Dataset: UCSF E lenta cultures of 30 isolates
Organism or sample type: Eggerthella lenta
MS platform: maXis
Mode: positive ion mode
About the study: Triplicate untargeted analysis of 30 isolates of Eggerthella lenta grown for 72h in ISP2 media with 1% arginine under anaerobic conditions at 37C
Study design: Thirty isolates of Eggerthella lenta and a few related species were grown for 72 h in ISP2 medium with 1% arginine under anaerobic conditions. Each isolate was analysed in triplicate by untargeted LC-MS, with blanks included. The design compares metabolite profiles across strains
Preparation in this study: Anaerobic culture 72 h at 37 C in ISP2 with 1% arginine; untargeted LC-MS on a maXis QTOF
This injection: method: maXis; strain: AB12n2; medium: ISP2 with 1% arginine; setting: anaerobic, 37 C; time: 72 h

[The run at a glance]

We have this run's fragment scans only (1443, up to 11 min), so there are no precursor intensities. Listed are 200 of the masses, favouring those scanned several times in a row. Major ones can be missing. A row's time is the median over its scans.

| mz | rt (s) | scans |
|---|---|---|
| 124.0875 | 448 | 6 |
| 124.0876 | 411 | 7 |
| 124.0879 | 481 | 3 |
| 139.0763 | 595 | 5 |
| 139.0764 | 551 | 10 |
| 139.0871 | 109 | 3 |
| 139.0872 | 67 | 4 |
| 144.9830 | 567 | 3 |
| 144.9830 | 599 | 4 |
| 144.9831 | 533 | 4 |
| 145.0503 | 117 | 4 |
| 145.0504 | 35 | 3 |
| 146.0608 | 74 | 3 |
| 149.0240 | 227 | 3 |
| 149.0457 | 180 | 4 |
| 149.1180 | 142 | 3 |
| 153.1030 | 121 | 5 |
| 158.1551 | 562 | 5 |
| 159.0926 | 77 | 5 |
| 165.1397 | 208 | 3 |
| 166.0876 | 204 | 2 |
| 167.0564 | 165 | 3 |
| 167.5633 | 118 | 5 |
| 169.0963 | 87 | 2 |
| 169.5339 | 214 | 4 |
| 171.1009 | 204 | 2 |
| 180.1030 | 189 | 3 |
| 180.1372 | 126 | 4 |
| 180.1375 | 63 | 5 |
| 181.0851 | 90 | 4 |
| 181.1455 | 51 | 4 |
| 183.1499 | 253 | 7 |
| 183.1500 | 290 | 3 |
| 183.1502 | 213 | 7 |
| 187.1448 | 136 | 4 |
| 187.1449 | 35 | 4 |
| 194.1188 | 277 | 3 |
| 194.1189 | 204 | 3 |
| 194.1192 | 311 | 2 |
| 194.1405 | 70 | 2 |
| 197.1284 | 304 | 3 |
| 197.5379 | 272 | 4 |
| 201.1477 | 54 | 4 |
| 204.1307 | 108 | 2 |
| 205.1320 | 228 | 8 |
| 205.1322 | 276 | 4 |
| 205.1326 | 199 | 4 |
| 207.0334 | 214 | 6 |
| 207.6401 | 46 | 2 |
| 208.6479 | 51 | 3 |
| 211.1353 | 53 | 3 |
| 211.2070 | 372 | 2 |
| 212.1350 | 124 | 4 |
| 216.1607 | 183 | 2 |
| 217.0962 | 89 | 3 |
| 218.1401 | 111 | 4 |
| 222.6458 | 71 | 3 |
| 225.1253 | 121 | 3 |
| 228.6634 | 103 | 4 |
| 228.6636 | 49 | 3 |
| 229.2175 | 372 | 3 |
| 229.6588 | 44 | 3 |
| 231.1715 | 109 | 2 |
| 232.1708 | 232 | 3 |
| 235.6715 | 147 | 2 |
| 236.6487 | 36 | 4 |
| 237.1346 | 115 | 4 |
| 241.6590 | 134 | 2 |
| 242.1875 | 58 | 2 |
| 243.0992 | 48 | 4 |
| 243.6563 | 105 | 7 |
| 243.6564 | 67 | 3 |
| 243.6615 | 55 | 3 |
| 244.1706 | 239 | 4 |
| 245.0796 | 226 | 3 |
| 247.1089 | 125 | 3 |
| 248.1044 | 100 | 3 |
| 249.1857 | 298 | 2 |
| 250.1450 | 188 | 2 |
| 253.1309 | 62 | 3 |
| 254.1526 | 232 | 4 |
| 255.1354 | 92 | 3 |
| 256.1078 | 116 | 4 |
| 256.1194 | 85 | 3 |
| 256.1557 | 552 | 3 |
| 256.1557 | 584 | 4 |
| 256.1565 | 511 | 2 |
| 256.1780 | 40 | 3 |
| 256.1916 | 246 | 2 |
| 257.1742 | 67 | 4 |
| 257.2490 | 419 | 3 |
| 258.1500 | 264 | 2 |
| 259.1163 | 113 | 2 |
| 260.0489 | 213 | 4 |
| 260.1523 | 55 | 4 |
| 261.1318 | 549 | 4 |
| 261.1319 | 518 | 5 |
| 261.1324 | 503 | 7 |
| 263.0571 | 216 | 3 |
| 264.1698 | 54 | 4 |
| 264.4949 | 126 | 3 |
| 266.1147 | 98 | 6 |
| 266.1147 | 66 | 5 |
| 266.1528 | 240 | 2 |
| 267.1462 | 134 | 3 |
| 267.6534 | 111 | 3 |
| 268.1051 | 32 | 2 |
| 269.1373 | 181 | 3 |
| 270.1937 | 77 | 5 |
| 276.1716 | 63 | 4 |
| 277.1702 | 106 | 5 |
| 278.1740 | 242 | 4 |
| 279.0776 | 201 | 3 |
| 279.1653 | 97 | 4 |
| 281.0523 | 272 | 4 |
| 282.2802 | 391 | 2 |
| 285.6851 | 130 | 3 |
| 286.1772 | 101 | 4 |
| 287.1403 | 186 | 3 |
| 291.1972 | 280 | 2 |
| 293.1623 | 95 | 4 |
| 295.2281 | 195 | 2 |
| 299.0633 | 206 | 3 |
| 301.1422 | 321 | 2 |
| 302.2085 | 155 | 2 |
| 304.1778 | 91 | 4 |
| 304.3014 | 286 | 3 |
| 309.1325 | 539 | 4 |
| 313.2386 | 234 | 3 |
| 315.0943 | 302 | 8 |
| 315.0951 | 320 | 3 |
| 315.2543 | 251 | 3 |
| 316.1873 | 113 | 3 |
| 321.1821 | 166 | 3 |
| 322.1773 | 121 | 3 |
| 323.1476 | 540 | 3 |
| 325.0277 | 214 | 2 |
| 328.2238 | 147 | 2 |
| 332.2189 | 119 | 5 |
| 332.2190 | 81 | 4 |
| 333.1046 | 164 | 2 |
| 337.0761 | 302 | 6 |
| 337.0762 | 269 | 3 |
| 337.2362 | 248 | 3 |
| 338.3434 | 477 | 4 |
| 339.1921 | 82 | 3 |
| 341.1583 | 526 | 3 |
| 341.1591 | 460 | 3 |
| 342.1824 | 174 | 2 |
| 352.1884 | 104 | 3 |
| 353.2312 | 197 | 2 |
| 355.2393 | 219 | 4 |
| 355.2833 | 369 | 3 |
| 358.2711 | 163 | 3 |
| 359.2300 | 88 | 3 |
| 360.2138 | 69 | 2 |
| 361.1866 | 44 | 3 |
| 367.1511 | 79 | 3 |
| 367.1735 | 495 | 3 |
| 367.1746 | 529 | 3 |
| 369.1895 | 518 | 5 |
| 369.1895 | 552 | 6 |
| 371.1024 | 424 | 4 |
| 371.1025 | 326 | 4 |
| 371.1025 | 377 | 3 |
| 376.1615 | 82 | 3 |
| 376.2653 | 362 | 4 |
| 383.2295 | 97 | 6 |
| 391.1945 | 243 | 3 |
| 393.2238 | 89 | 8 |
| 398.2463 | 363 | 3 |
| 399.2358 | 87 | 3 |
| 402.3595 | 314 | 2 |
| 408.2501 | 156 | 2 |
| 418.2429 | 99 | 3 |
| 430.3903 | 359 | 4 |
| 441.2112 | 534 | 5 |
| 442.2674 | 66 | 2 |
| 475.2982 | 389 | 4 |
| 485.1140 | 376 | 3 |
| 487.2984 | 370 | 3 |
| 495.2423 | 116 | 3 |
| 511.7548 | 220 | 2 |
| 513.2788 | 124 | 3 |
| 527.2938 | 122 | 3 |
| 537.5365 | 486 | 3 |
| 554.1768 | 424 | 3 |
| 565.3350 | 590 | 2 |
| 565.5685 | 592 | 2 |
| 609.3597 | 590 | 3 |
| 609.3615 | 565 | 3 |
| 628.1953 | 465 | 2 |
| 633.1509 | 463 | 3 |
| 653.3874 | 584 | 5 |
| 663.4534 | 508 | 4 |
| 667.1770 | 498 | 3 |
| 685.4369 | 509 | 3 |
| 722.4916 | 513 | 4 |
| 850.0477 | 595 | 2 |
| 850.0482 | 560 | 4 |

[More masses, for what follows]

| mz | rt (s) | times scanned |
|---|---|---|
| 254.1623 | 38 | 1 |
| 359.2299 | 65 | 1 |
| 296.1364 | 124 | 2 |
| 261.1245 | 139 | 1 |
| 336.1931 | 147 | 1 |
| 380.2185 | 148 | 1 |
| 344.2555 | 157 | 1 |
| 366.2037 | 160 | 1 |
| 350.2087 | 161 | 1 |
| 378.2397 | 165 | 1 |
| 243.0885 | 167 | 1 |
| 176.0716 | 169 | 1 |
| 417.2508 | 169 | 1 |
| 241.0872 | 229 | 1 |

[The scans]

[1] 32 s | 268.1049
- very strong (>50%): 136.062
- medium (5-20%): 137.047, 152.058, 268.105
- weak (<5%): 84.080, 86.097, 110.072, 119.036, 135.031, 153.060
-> [M+H]+ of C10H13N5O4, probably Adenosine, Nc1ncnc2c1ncn2C1OC(CO)C(O)C1O. (p = 0.78). Likely class: Purine nucleosides.
Assigned peaks: 119.036 = C5H3N4+; 136.062 = C5H6N5+ protonated adenine; 137.047 = C5H5N4O+; 152.058 = C5H6N5O+; 268.105 = C10H14N5O4+ precursor
Ranked candidates for C10H13N5O4 [M+H]+: Adenosine, Nc1ncnc2c1ncn2C1OC(CO)C(O)C1O, p=78%; none of these, p=22%

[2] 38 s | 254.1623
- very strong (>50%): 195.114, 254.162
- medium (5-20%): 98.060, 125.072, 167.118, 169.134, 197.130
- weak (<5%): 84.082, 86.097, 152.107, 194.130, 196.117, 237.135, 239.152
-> [M+H]+ of C11H19N5O2; a weak lead is Verpacamide A, NC(N)=NCCCC1NC(=O)C2CCCN2C1=O or something close to it. (p = 0.62).
Assigned peaks: 98.060 = C5H8NO+; 125.072 = C6H9N2O+; 167.118 = C9H15N2O+ (loss of C2H5N3O); 169.134 = C9H17N2O+ (loss of C2H3N3O); 194.130 = C10H16N3O+ (loss of CH4N2O); 195.114 = C10H15N2O2+ (loss of CH5N3); 197.130 = C10H17N2O2+ (loss of CH3N3); 237.135 = C11H17N4O2+ (loss of NH3); 254.162 = C11H20N5O2+ precursor

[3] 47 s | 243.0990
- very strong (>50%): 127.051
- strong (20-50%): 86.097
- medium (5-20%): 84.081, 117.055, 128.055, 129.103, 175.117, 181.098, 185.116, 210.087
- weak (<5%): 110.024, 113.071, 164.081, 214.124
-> Likely Thymidine, Cc1cn(C2CC(O)C(CO)O2)c(=O)[nH]c1=O or a close isomer (C10H14N2O5, [M+H]+). (p = 0.73).
Assigned peaks: 84.081 = C5H10N+; 86.097 = C5H12N+; 110.024 = C5H4NO2+; 113.071 = C5H9N2O+; 117.055 = C5H9O3+; 127.051 = C5H7N2O2+; 129.103 = C6H13N2O+; 181.098 = C9H13N2O2+ (loss of CH2O3)
Ranked candidates for C10H14N2O5 [M+H]+: Thymidine, Cc1cn(C2CC(O)C(CO)O2)c(=O)[nH]c1=O, p=36%; none of these, p=64%

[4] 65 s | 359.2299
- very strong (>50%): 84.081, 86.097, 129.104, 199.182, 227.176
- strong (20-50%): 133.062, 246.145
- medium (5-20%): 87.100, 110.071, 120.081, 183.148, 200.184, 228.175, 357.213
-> [M+H]+ of C16H30N4O5; a weak lead is Ile-Leu-Asn, CCC(C)C(N)C(=O)NC(CC(C)C)C(=O)NC(CC(N)=O)C(=O)O or something close to it. (p = 0.51). Likely class: Polypeptides.
Assigned peaks: 84.081 = C5H10N+; 86.097 = C5H12N+; 110.071 = C5H8N3+; 120.081 = C8H10N+; 183.148 = C10H19N2O+; 227.176 = C12H23N2O2+; 246.145 = C10H20N3O4+
Ranked candidates for C16H30N4O5 [M+H]+: Ile-Leu-Asn, CCC(C)C(N)C(=O)NC(CC(C)C)C(=O)NC(CC(N)=O)C(=O)O, p=5%; Leu-Ile-Asn, CCC(C)C(NC(=O)C(N)CC(C)C)C(=O)NC(CC(N)=O)C(=O)O, p=4%; Leu-Leu-Asn, CC(C)CC(N)C(=O)NC(CC(C)C)C(=O)NC(CC(N)=O)C(=O)O, p=4%; Ile-Ile-Asn, CCC(C)C(N)C(=O)NC(C(=O)NC(CC(N)=O)C(=O)O)C(C)CC, p=3%; none of these, p=84%

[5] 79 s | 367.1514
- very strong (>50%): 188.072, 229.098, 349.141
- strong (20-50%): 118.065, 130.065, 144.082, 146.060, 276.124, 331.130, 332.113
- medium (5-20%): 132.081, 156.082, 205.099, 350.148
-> Likely 1-beta-D-Glucopyranosyl-L-tryptophan, NC(Cc1cn(C2OC(CO)C(O)C(O)C2O)c2ccccc12)C(=O)O or a close isomer (C17H22N2O7, [M+H]+). (p = 0.83).
Assigned peaks: 118.065 = C8H8N+; 130.065 = C9H8N+; 132.081 = C9H10N+; 144.082 = C10H10N+; 146.060 = C9H8NO+; 156.082 = C11H10N+; 229.098 = C13H13N2O2+; 276.124 = C15H18NO4+ (loss of C2H5NO3); 331.130 = C17H19N2O5+ (loss of 2 H2O); 332.113 = C17H18NO6+ (loss of H2O + NH3); 349.141 = C17H21N2O6+ (loss of H2O); 350.148 = C17H22N2O6+•

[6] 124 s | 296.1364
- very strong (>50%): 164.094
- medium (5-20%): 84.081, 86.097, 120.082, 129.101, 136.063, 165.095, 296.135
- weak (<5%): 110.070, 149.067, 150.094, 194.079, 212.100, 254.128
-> [M+H]+ of C12H17N5O4; a weak lead is N6,N6-Dimethyladenosine, CN(C)c1ncnc2c1ncn2C1OC(CO)C(O)C1O or something close to it. (p = 0.63).
Assigned peaks: 84.081 = C5H10N+; 86.097 = C5H12N+; 120.082 = C8H10N+; 136.063 = C5H6N5+; 164.094 = C7H10N5+; 296.135 = C12H18N5O4+ precursor

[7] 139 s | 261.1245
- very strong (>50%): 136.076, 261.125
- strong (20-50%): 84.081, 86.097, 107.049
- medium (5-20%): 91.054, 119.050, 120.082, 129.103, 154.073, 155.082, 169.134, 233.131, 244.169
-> [M+H]+ of C14H16N2O3; a weak lead is cyclo(tyrosyl-prolyl), O=C1NC(Cc2ccc(O)cc2)C(=O)N2CCCC12 or something close to it. (p = 0.67). Likely class: Carboxylic acids and derivatives.
Assigned peaks: 84.081 = C5H10N+; 86.097 = C5H12N+; 91.054 = C7H7+; 107.049 = C7H7O+; 119.050 = C8H7O+; 120.082 = C8H10N+; 129.103 = C6H13N2O+; 136.076 = C8H10NO+; 154.073 = C7H10N2O2+•; 155.082 = C7H11N2O2+; 261.125 = C14H17N2O3+ precursor

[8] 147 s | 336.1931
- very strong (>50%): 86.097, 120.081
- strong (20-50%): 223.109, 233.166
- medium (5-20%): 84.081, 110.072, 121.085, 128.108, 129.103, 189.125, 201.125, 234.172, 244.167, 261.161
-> [M+H]+ of C17H25N3O4; a weak lead is Leu-Phe-Gly, CC(C)CC(N)C(=O)NC(Cc1ccccc1)C(=O)NCC(=O)O or something close to it. (p = 0.52). Likely class: Polypeptides.
Assigned peaks: 84.081 = C5H10N+; 86.097 = C5H12N+; 110.072 = C5H8N3+; 120.081 = C8H10N+; 129.103 = C6H13N2O+; 189.125 = C8H17N2O3+; 201.125 = C9H17N2O3+; 223.109 = C11H15N2O3+; 233.166 = C14H21N2O+; 244.167 = C11H22N3O3+ (loss of C6H4O); 261.161 = C15H21N2O2+ (loss of C2H5NO2)
Ranked candidates for C17H25N3O4 [M+H]+: Leu-Phe-Gly, CC(C)CC(N)C(=O)NC(Cc1ccccc1)C(=O)NCC(=O)O, p=38%; Ile-Phe-Gly, CCC(C)C(N)C(=O)NC(Cc1ccccc1)C(=O)NCC(=O)O, p=7%; none of these, p=55%

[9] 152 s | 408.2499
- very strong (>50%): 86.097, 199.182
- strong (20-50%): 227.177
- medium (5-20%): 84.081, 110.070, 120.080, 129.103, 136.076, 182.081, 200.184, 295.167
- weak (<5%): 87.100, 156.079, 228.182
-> Likely Leu-Leu-Tyr, CC(C)CC(N)C(=O)NC(CC(C)C)C(=O)NC(Cc1ccc(O)cc1)C(=O)O or a close isomer (C21H33N3O5, [M+H]+). (p = 0.89).
Assigned peaks: 84.081 = C5H10N+; 86.097 = C5H12N+; 120.080 = C8H10N+; 129.103 = C6H13N2O+; 136.076 = C8H10NO+; 182.081 = C9H12NO3+; 199.182 = C11H23N2O+; 227.177 = C12H23N2O2+; 295.167 = C15H23N2O4+
Ranked candidates for C21H33N3O5 [M+H]+: Leu-Leu-Tyr, CC(C)CC(N)C(=O)NC(CC(C)C)C(=O)NC(Cc1ccc(O)cc1)C(=O)O, p=7%; Leu-Ile-Tyr, CCC(C)C(NC(=O)C(N)CC(C)C)C(=O)NC(Cc1ccc(O)cc1)C(=O)O, p=5%; Ile-Leu-Tyr, CCC(C)C(N)C(=O)NC(CC(C)C)C(=O)NC(Cc1ccc(O)cc1)C(=O)O, p=3%; none of these, p=85%

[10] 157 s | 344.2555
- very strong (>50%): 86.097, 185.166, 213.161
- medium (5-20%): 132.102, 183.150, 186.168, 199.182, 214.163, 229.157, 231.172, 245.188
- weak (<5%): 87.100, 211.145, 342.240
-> [M+H]+ of C17H33N3O4; a weak lead is Val-Leu-Ile, CCC(C)C(NC(=O)C(CC(C)C)NC(=O)C(N)C(C)C)C(=O)O or something close to it. (p = 0.51).
Assigned peaks: 86.097 = C5H12N+; 132.102 = C6H14NO2+; 183.150 = C10H19N2O+; 185.166 = C10H21N2O+; 211.145 = C11H19N2O2+; 213.161 = C11H21N2O2+; 231.172 = C14H21N3+•

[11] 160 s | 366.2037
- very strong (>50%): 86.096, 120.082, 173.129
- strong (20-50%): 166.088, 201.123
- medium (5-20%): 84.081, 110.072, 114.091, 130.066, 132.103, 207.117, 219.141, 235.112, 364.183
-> [M+H]+ of C18H27N3O5; a weak lead is Leu-Ser-Phe, CC(C)CC(N)C(=O)NC(CO)C(=O)NC(Cc1ccccc1)C(=O)O or something close to it. (p = 0.52).
Assigned peaks: 84.081 = C5H10N+; 86.096 = C5H12N+; 110.072 = C5H8N3+; 114.091 = C6H12NO+; 120.082 = C8H10N+; 130.066 = C9H8N+; 132.103 = C6H14NO2+; 173.129 = C8H17N2O2+; 201.123 = C9H17N2O3+; 207.117 = C16H15+; 235.112 = C17H15O+

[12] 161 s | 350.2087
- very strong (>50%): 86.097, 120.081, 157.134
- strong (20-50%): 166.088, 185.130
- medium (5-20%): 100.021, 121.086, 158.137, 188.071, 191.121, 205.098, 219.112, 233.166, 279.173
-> [M+H]+ of C18H27N3O4; a weak lead is Ala-Leu-Phe, CC(C)CC(NC(=O)C(C)N)C(=O)NC(Cc1ccccc1)C(=O)O or something close to it. (p = 0.53).
Assigned peaks: 86.097 = C5H12N+; 120.081 = C8H10N+; 157.134 = C8H17N2O+; 188.071 = C11H10NO2+; 205.098 = C11H13N2O2+; 219.112 = C12H15N2O2+; 233.166 = C14H21N2O+
Ranked candidates for C18H27N3O4 [M+H]+: Ala-Leu-Phe, CC(C)CC(NC(=O)C(C)N)C(=O)NC(Cc1ccccc1)C(=O)O, p=40%; Ala-Ile-Phe, CCC(C)C(NC(=O)C(C)N)C(=O)NC(Cc1ccccc1)C(=O)O, p=4%; Ala-Phe-Leu, CC(C)CC(NC(=O)C(Cc1ccccc1)NC(=O)C(C)N)C(=O)O, p=3%; none of these, p=53%

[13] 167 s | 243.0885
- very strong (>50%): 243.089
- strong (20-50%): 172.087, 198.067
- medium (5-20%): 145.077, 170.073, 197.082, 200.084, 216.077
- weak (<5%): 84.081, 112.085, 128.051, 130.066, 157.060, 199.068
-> C12H10N4O2, seen as [M+H]+; assigned to lumichrome, Cc1cc2nc3[nH]c(=O)[nH]c(=O)c3nc2cc1C. (p = 0.90).
Assigned peaks: 130.066 = C9H8N+; 172.087 = C10H10N3+ (loss of C2HNO2); 197.082 = C11H9N4+ (loss of CH2O2); 198.067 = C11H8N3O+ (loss of CH3NO); 216.077 = C11H10N3O2+ (loss of HCN); 243.089 = C12H11N4O2+ precursor
Ranked candidates for C12H10N4O2 [M+H]+: lumichrome, Cc1cc2nc3[nH]c(=O)[nH]c(=O)c3nc2cc1C, p=90%; none of these, p=10%

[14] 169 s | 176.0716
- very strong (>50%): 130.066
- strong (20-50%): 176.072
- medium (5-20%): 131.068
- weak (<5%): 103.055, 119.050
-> [M+H]+ of C10H9NO2, probably Indole-3-acetic acid, O=C(O)Cc1c[nH]c2ccccc12. (p = 0.71).
Assigned peaks: 130.066 = C9H8N+ indolylmethyl (quinolinium); 176.072 = C10H10NO2+ precursor
Ranked candidates for C10H9NO2 [M+H]+: Indole-3-acetic acid, O=C(O)Cc1c[nH]c2ccccc12, p=71%; none of these, p=29%

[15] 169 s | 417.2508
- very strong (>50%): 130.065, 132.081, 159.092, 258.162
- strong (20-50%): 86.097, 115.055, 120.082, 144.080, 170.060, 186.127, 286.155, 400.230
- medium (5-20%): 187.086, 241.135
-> [M+H]+ of C22H32N4O4; a weak lead is CCC(C)C(NC(=O)C(NC(=O)C(N)Cc1c[nH]c2ccccc12)C(C)C)C(=O)O or something close to it. (p = 0.52).
Assigned peaks: 86.097 = C5H12N+; 115.055 = C9H7+; 120.082 = C8H10N+; 130.065 = C9H8N+; 132.081 = C9H10N+; 144.080 = C10H10N+; 159.092 = C10H11N2+; 170.060 = C11H8NO+; 186.127 = C13H16N+; 187.086 = C11H11N2O+; 241.135 = C15H17N2O+; 286.155 = C16H20N3O2+
Ranked candidates for C22H32N4O4 [M+H]+: CCC(C)C(NC(=O)C(NC(=O)C(N)Cc1c[nH]c2ccccc12)C(C)C)C(=O)O, p=37%; CC(C)CC(NC(=O)C(NC(=O)C(N)Cc1c[nH]c2ccccc12)C(C)C)C(=O)O, p=17%; none of these, p=46%

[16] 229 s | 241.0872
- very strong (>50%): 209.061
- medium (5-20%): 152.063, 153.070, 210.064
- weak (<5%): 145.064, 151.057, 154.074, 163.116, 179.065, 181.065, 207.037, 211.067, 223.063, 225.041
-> [M+H]+ of C15H12O3, probably Methyl 2-benzoylbenzoate, COC(=O)c1ccccc1C(=O)c1ccccc1. (p = 0.78). Likely class: Benzene and substituted derivatives.
Assigned peaks: 152.063 = C12H8+•; 153.070 = C12H9+ (loss of C3H4O3); 209.061 = C14H9O2+ (loss of CH4O)
Ranked candidates for C15H12O3 [M+H]+: Methyl 2-benzoylbenzoate, COC(=O)c1ccccc1C(=O)c1ccccc1, p=78%; none of these, p=22%

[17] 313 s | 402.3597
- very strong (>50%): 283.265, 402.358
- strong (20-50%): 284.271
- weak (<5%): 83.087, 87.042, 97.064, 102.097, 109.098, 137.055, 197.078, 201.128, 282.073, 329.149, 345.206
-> [M]+ of C23H48NO4; a weak lead is 2-hexadecanoyloxyethyl-bis(2-hydroxyethyl)-methylazanium, CCCCCCCCCCCCCCCC(=O)OCC[N+](C)(CCO)CCO or something close to it. (p = 0.66).
Assigned peaks: 283.265 = C18H35O2+; 402.358 = C23H48NO4+ precursor

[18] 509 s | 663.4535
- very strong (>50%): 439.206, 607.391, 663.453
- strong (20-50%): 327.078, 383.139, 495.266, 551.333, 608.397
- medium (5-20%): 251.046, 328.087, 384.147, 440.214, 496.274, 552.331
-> [M+H]+ of C42H63O4P. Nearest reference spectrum Tris(2,4-di-tert-butylphenyl)phosphate, CC(C)(C)c1ccc(OP(=O)(Oc2ccc(C(C)(C)C)cc2C(C)(C)C)Oc2ccc(C(C)(C)C)cc2C(C)(C)C)c(C(C)(C)C)c1; the fit is partial, so an isomer is as likely.
Assigned peaks: 327.078 = C18H16O4P+; 383.139 = C22H24O4P+; 439.206 = C26H32O4P+; 495.266 = C30H40O4P+; 496.274 = C30H41O4P+•; 551.333 = C34H48O4P+; 607.391 = C38H56O4P+ (loss of C4H8); 663.453 = C42H64O4P+ precursor

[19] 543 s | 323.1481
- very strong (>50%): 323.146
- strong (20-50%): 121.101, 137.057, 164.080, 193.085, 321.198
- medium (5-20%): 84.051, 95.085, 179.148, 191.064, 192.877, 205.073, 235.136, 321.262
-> [M+Na]+ of C16H20N4O2; best candidate, uncertain: Azapropazone, CCCC1C(=O)N2C(N(C)C)=Nc3ccc(C)cc3N2C1=O.

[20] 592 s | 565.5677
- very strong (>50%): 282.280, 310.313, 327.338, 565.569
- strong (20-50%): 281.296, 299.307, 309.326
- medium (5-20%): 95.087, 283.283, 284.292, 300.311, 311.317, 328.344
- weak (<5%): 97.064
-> Likely N-[2-(hexadecanoylamino)ethyl]octadecanamide, CCCCCCCCCCCCCCCCCC(=O)NCCNC(=O)CCCCCCCCCCCCCCC or a close isomer (C36H72N2O2, [M+H]+). (p = 0.71).
Assigned peaks: 281.296 = C18H37N2+; 282.280 = C18H36NO+; 299.307 = C18H39N2O+; 309.326 = C20H41N2+; 310.313 = C20H40NO+; 327.338 = C20H43N2O+; 565.569 = C36H73N2O2+ precursor

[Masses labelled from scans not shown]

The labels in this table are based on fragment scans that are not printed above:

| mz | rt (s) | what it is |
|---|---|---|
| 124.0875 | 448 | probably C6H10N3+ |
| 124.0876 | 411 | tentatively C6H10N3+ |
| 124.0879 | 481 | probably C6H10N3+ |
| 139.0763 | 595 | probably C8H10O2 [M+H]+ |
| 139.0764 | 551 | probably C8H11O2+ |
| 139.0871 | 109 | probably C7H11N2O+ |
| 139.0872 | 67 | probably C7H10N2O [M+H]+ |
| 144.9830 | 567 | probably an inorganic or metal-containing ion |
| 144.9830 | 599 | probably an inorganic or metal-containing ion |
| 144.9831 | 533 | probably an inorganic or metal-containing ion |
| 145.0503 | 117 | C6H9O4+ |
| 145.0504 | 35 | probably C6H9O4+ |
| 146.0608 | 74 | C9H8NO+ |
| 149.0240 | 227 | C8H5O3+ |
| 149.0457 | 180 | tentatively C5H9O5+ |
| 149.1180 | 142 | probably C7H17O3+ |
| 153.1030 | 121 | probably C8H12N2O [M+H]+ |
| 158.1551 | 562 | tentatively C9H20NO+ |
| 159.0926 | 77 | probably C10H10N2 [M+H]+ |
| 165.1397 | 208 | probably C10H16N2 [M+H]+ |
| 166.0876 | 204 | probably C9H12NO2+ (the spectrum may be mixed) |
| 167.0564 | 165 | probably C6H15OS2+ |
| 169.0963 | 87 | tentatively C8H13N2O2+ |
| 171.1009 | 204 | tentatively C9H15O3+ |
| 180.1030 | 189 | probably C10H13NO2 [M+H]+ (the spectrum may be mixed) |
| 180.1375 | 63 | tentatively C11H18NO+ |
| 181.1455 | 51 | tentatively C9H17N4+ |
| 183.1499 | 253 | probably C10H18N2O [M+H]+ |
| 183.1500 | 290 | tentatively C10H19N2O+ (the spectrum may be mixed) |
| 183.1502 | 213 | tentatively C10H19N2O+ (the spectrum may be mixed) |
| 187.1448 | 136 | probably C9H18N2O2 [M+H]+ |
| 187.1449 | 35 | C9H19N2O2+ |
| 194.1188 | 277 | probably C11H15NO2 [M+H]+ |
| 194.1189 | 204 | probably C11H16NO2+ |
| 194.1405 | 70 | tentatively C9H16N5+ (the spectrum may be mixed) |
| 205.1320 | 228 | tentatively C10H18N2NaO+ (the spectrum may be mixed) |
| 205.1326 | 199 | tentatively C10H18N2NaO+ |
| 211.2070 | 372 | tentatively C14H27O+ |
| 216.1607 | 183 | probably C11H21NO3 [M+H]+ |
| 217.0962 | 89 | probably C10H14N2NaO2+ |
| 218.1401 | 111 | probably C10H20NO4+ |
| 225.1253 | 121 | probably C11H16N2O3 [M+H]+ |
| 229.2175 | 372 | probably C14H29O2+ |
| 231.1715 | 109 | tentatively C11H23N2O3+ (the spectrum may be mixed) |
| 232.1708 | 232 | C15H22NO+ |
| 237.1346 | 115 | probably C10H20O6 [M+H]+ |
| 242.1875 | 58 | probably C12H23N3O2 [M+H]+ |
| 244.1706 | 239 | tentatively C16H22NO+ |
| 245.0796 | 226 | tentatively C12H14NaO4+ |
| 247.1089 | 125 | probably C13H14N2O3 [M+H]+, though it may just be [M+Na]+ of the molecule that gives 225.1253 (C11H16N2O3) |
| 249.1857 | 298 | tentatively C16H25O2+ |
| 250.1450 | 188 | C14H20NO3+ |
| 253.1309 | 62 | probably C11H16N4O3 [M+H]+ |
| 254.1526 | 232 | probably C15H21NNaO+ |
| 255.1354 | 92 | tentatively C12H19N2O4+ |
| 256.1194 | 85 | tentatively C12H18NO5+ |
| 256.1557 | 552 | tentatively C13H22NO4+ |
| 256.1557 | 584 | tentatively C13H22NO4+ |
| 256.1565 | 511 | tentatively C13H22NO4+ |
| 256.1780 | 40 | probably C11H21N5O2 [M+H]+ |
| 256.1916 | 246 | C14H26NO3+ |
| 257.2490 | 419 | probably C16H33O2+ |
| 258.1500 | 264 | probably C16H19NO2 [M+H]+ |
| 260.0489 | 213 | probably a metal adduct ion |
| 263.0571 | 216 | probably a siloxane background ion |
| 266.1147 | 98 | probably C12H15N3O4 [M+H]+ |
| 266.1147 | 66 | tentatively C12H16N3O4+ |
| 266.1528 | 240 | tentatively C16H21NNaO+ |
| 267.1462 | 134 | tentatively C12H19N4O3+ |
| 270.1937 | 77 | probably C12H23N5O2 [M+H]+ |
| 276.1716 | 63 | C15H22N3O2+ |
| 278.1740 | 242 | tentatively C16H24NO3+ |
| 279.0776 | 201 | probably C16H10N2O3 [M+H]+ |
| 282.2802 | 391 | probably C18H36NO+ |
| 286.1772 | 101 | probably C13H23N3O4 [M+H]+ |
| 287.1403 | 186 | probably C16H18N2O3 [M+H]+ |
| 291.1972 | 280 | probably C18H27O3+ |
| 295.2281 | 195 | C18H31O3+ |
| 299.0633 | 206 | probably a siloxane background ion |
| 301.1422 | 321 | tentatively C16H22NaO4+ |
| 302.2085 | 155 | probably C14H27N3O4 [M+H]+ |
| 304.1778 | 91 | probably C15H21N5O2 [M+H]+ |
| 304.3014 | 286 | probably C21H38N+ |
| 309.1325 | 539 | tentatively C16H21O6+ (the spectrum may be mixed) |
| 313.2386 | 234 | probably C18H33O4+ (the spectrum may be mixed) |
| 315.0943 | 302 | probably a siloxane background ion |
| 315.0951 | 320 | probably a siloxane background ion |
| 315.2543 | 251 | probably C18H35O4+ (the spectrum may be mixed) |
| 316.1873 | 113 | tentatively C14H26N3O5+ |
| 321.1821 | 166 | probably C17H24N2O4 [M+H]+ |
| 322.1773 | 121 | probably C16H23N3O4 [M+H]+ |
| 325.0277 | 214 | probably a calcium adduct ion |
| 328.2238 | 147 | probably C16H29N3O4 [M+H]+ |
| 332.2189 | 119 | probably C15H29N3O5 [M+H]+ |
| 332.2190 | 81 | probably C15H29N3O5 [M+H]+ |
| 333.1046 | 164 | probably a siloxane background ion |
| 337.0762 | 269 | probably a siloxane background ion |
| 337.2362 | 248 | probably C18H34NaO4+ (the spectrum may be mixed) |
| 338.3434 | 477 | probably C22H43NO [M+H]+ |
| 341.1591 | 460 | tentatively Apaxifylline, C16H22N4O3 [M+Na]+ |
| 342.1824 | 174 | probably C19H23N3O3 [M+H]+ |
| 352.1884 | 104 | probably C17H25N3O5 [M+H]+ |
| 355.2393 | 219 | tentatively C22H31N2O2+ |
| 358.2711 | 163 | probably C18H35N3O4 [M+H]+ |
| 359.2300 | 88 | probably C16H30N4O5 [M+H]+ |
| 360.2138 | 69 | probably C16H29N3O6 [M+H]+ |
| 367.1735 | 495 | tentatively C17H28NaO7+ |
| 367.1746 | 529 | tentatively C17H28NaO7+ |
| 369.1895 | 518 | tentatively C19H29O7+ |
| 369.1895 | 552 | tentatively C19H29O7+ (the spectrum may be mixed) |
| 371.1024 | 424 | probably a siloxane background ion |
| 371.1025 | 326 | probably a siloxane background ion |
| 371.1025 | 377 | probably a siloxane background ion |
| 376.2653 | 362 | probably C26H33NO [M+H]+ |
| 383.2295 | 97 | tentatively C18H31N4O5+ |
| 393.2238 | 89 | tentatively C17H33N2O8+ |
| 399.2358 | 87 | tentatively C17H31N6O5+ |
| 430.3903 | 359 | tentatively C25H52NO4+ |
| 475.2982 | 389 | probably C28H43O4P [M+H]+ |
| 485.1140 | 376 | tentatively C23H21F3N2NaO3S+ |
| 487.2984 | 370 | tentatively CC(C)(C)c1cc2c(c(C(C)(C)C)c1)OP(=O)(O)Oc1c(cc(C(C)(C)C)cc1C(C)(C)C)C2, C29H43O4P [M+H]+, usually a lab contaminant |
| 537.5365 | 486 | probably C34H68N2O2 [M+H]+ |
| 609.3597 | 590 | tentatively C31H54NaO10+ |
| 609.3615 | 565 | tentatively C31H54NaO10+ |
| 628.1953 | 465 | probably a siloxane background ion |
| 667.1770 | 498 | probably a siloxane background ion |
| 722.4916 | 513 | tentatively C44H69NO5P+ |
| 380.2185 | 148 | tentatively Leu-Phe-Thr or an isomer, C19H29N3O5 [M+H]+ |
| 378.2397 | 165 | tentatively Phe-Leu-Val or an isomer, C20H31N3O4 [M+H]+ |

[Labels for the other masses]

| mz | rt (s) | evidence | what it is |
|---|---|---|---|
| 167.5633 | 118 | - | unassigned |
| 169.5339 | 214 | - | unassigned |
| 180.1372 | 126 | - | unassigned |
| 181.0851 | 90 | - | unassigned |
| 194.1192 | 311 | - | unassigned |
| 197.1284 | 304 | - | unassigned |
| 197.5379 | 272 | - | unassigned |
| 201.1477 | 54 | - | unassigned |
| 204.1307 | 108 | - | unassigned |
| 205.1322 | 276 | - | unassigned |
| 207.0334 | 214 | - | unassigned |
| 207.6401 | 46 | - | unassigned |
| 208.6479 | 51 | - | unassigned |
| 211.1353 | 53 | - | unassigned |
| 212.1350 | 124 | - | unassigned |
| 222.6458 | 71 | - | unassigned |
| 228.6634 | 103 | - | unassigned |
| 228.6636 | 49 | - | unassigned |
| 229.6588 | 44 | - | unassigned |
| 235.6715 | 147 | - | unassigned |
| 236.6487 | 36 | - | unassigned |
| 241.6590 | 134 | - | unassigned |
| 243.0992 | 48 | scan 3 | likely Thymidine or an isomer, C10H14N2O5 [M+H]+ |
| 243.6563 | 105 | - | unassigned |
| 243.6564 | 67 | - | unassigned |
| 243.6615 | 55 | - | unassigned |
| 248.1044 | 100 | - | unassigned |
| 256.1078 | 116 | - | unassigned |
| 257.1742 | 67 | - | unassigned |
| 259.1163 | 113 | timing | probably [M+Na]+ of the molecule that gives 237.1346 (C10H20O6) |
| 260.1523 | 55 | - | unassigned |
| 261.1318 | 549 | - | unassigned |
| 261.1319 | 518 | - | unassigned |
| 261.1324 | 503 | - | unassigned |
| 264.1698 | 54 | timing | probably [M+Na]+ of the molecule that gives 242.1875 (C12H23N3O2) |
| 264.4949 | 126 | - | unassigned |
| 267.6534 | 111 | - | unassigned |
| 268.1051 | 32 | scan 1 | likely Adenosine, C10H13N5O4 [M+H]+ |
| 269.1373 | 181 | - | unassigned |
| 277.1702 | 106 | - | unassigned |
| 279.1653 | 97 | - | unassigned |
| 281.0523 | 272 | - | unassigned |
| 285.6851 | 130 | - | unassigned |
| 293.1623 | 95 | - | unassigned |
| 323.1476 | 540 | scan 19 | tentatively Azapropazone, C16H20N4O2 [M+Na]+ |
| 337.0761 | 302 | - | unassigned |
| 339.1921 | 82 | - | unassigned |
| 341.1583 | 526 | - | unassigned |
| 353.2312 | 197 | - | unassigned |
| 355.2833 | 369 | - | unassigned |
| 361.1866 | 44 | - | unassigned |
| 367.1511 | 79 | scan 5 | likely 1-beta-D-Glucopyranosyl-L-tryptophan or an isomer, C17H22N2O7 [M+H]+ |
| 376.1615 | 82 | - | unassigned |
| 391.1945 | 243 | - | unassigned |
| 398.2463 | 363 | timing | probably [M+Na]+ of the molecule that gives 376.2653 (C26H33NO) |
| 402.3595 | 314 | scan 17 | tentatively 2-hexadecanoyloxyethyl-bis(2-hydroxyethyl)-methylazanium or an isomer, C23H48NO4 [M]+, usually a lab contaminant |
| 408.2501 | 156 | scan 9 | likely Leu-Leu-Tyr or an isomer, C21H33N3O5 [M+H]+ |
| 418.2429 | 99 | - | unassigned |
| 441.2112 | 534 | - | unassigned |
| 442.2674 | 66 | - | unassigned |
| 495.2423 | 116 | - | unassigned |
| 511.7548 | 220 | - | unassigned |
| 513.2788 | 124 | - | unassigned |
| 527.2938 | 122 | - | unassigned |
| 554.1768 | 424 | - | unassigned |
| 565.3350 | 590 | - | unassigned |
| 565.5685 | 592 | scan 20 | likely N-[2-(hexadecanoylamino)ethyl]octadecanamide or an isomer, C36H72N2O2 [M+H]+, usually a lab contaminant |
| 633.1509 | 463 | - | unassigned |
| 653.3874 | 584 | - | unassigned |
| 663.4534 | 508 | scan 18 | tentatively Tris(2,4-di-tert-butylphenyl)phosphate or an isomer, C42H63O4P [M+H]+, usually a lab contaminant |
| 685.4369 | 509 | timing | probably [M+Na]+ of the molecule that gives 663.4534 (tentatively Tris(2,4-di-tert-butylphenyl)phosphate or an isomer), usually a lab contaminant |
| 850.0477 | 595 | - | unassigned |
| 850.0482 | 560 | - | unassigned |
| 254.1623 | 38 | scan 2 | tentatively Verpacamide A or an isomer, C11H19N5O2 [M+H]+ |
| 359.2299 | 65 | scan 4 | tentatively Ile-Leu-Asn or an isomer, C16H30N4O5 [M+H]+ |
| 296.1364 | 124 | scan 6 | tentatively N6,N6-Dimethyladenosine or an isomer, C12H17N5O4 [M+H]+ |
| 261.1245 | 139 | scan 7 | tentatively cyclo(tyrosyl-prolyl) or an isomer, C14H16N2O3 [M+H]+ |
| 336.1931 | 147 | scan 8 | tentatively Leu-Phe-Gly or an isomer, C17H25N3O4 [M+H]+ |
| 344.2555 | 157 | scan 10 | tentatively Val-Leu-Ile or an isomer, C17H33N3O4 [M+H]+ |
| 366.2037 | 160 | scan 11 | tentatively Leu-Ser-Phe or an isomer, C18H27N3O5 [M+H]+ |
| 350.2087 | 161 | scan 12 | tentatively Ala-Leu-Phe or an isomer, C18H27N3O4 [M+H]+ |
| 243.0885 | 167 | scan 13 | lumichrome, C12H10N4O2 [M+H]+ |
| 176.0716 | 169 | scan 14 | likely Indole-3-acetic acid, C10H9NO2 [M+H]+ |
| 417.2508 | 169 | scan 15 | tentatively CCC(C)C(NC(=O)C(NC(=O)C(N)Cc1c[nH]c2ccccc12)C(C)C)C(=O)O or an isomer, C22H32N4O4 [M+H]+ |
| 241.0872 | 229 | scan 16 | likely Methyl 2-benzoylbenzoate, C15H12O3 [M+H]+, usually a lab contaminant |

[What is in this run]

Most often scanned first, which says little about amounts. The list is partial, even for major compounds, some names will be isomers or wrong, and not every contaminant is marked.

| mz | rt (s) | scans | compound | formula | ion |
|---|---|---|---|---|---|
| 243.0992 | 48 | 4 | likely Thymidine or an isomer | C10H14N2O5 | [M+H]+ |
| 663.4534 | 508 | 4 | tentatively Tris(2,4-di-tert-butylphenyl)phosphate or an isomer, usually a lab contaminant | C42H63O4P | [M+H]+ |
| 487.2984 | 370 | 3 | tentatively CC(C)(C)c1cc2c(c(C(C)(C)C)c1)OP(=O)(O)Oc1c(cc(C(C)(C)C)cc1C(C)(C)C)C2, usually a lab contaminant | C29H43O4P | [M+H]+ |
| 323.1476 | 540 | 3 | tentatively Azapropazone | C16H20N4O2 | [M+Na]+ |
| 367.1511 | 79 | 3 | likely 1-beta-D-Glucopyranosyl-L-tryptophan or an isomer | C17H22N2O7 | [M+H]+ |
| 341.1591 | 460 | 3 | tentatively Apaxifylline | C16H22N4O3 | [M+Na]+ |
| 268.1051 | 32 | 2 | likely Adenosine | C10H13N5O4 | [M+H]+ |
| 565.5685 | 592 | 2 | likely N-[2-(hexadecanoylamino)ethyl]octadecanamide or an isomer, usually a lab contaminant | C36H72N2O2 | [M+H]+ |
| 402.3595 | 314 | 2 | tentatively 2-hexadecanoyloxyethyl-bis(2-hydroxyethyl)-methylazanium or an isomer, usually a lab contaminant | C23H48NO4 | [M]+ |
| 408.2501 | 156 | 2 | likely Leu-Leu-Tyr or an isomer | C21H33N3O5 | [M+H]+ |
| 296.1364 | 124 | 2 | tentatively N6,N6-Dimethyladenosine or an isomer | C12H17N5O4 | [M+H]+ |
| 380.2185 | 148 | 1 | tentatively Leu-Phe-Thr or an isomer | C19H29N3O5 | [M+H]+ |
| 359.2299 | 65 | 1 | tentatively Ile-Leu-Asn or an isomer | C16H30N4O5 | [M+H]+ |
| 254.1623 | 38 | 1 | tentatively Verpacamide A or an isomer | C11H19N5O2 | [M+H]+ |
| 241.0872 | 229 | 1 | likely Methyl 2-benzoylbenzoate, usually a lab contaminant | C15H12O3 | [M+H]+ |
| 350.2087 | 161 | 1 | tentatively Ala-Leu-Phe or an isomer | C18H27N3O4 | [M+H]+ |
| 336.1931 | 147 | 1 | tentatively Leu-Phe-Gly or an isomer | C17H25N3O4 | [M+H]+ |
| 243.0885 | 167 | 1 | lumichrome | C12H10N4O2 | [M+H]+ |
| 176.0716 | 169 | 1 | likely Indole-3-acetic acid | C10H9NO2 | [M+H]+ |
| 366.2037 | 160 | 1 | tentatively Leu-Ser-Phe or an isomer | C18H27N3O5 | [M+H]+ |
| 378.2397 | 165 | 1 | tentatively Phe-Leu-Val or an isomer | C20H31N3O4 | [M+H]+ |
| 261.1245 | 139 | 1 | tentatively cyclo(tyrosyl-prolyl) or an isomer | C14H16N2O3 | [M+H]+ |
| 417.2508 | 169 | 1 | tentatively CCC(C)C(NC(=O)C(NC(=O)C(N)Cc1c[nH]c2ccccc12)C(C)C)C(=O)O or an isomer | C22H32N4O4 | [M+H]+ |
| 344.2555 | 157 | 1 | tentatively Val-Leu-Ile or an isomer | C17H33N3O4 | [M+H]+ |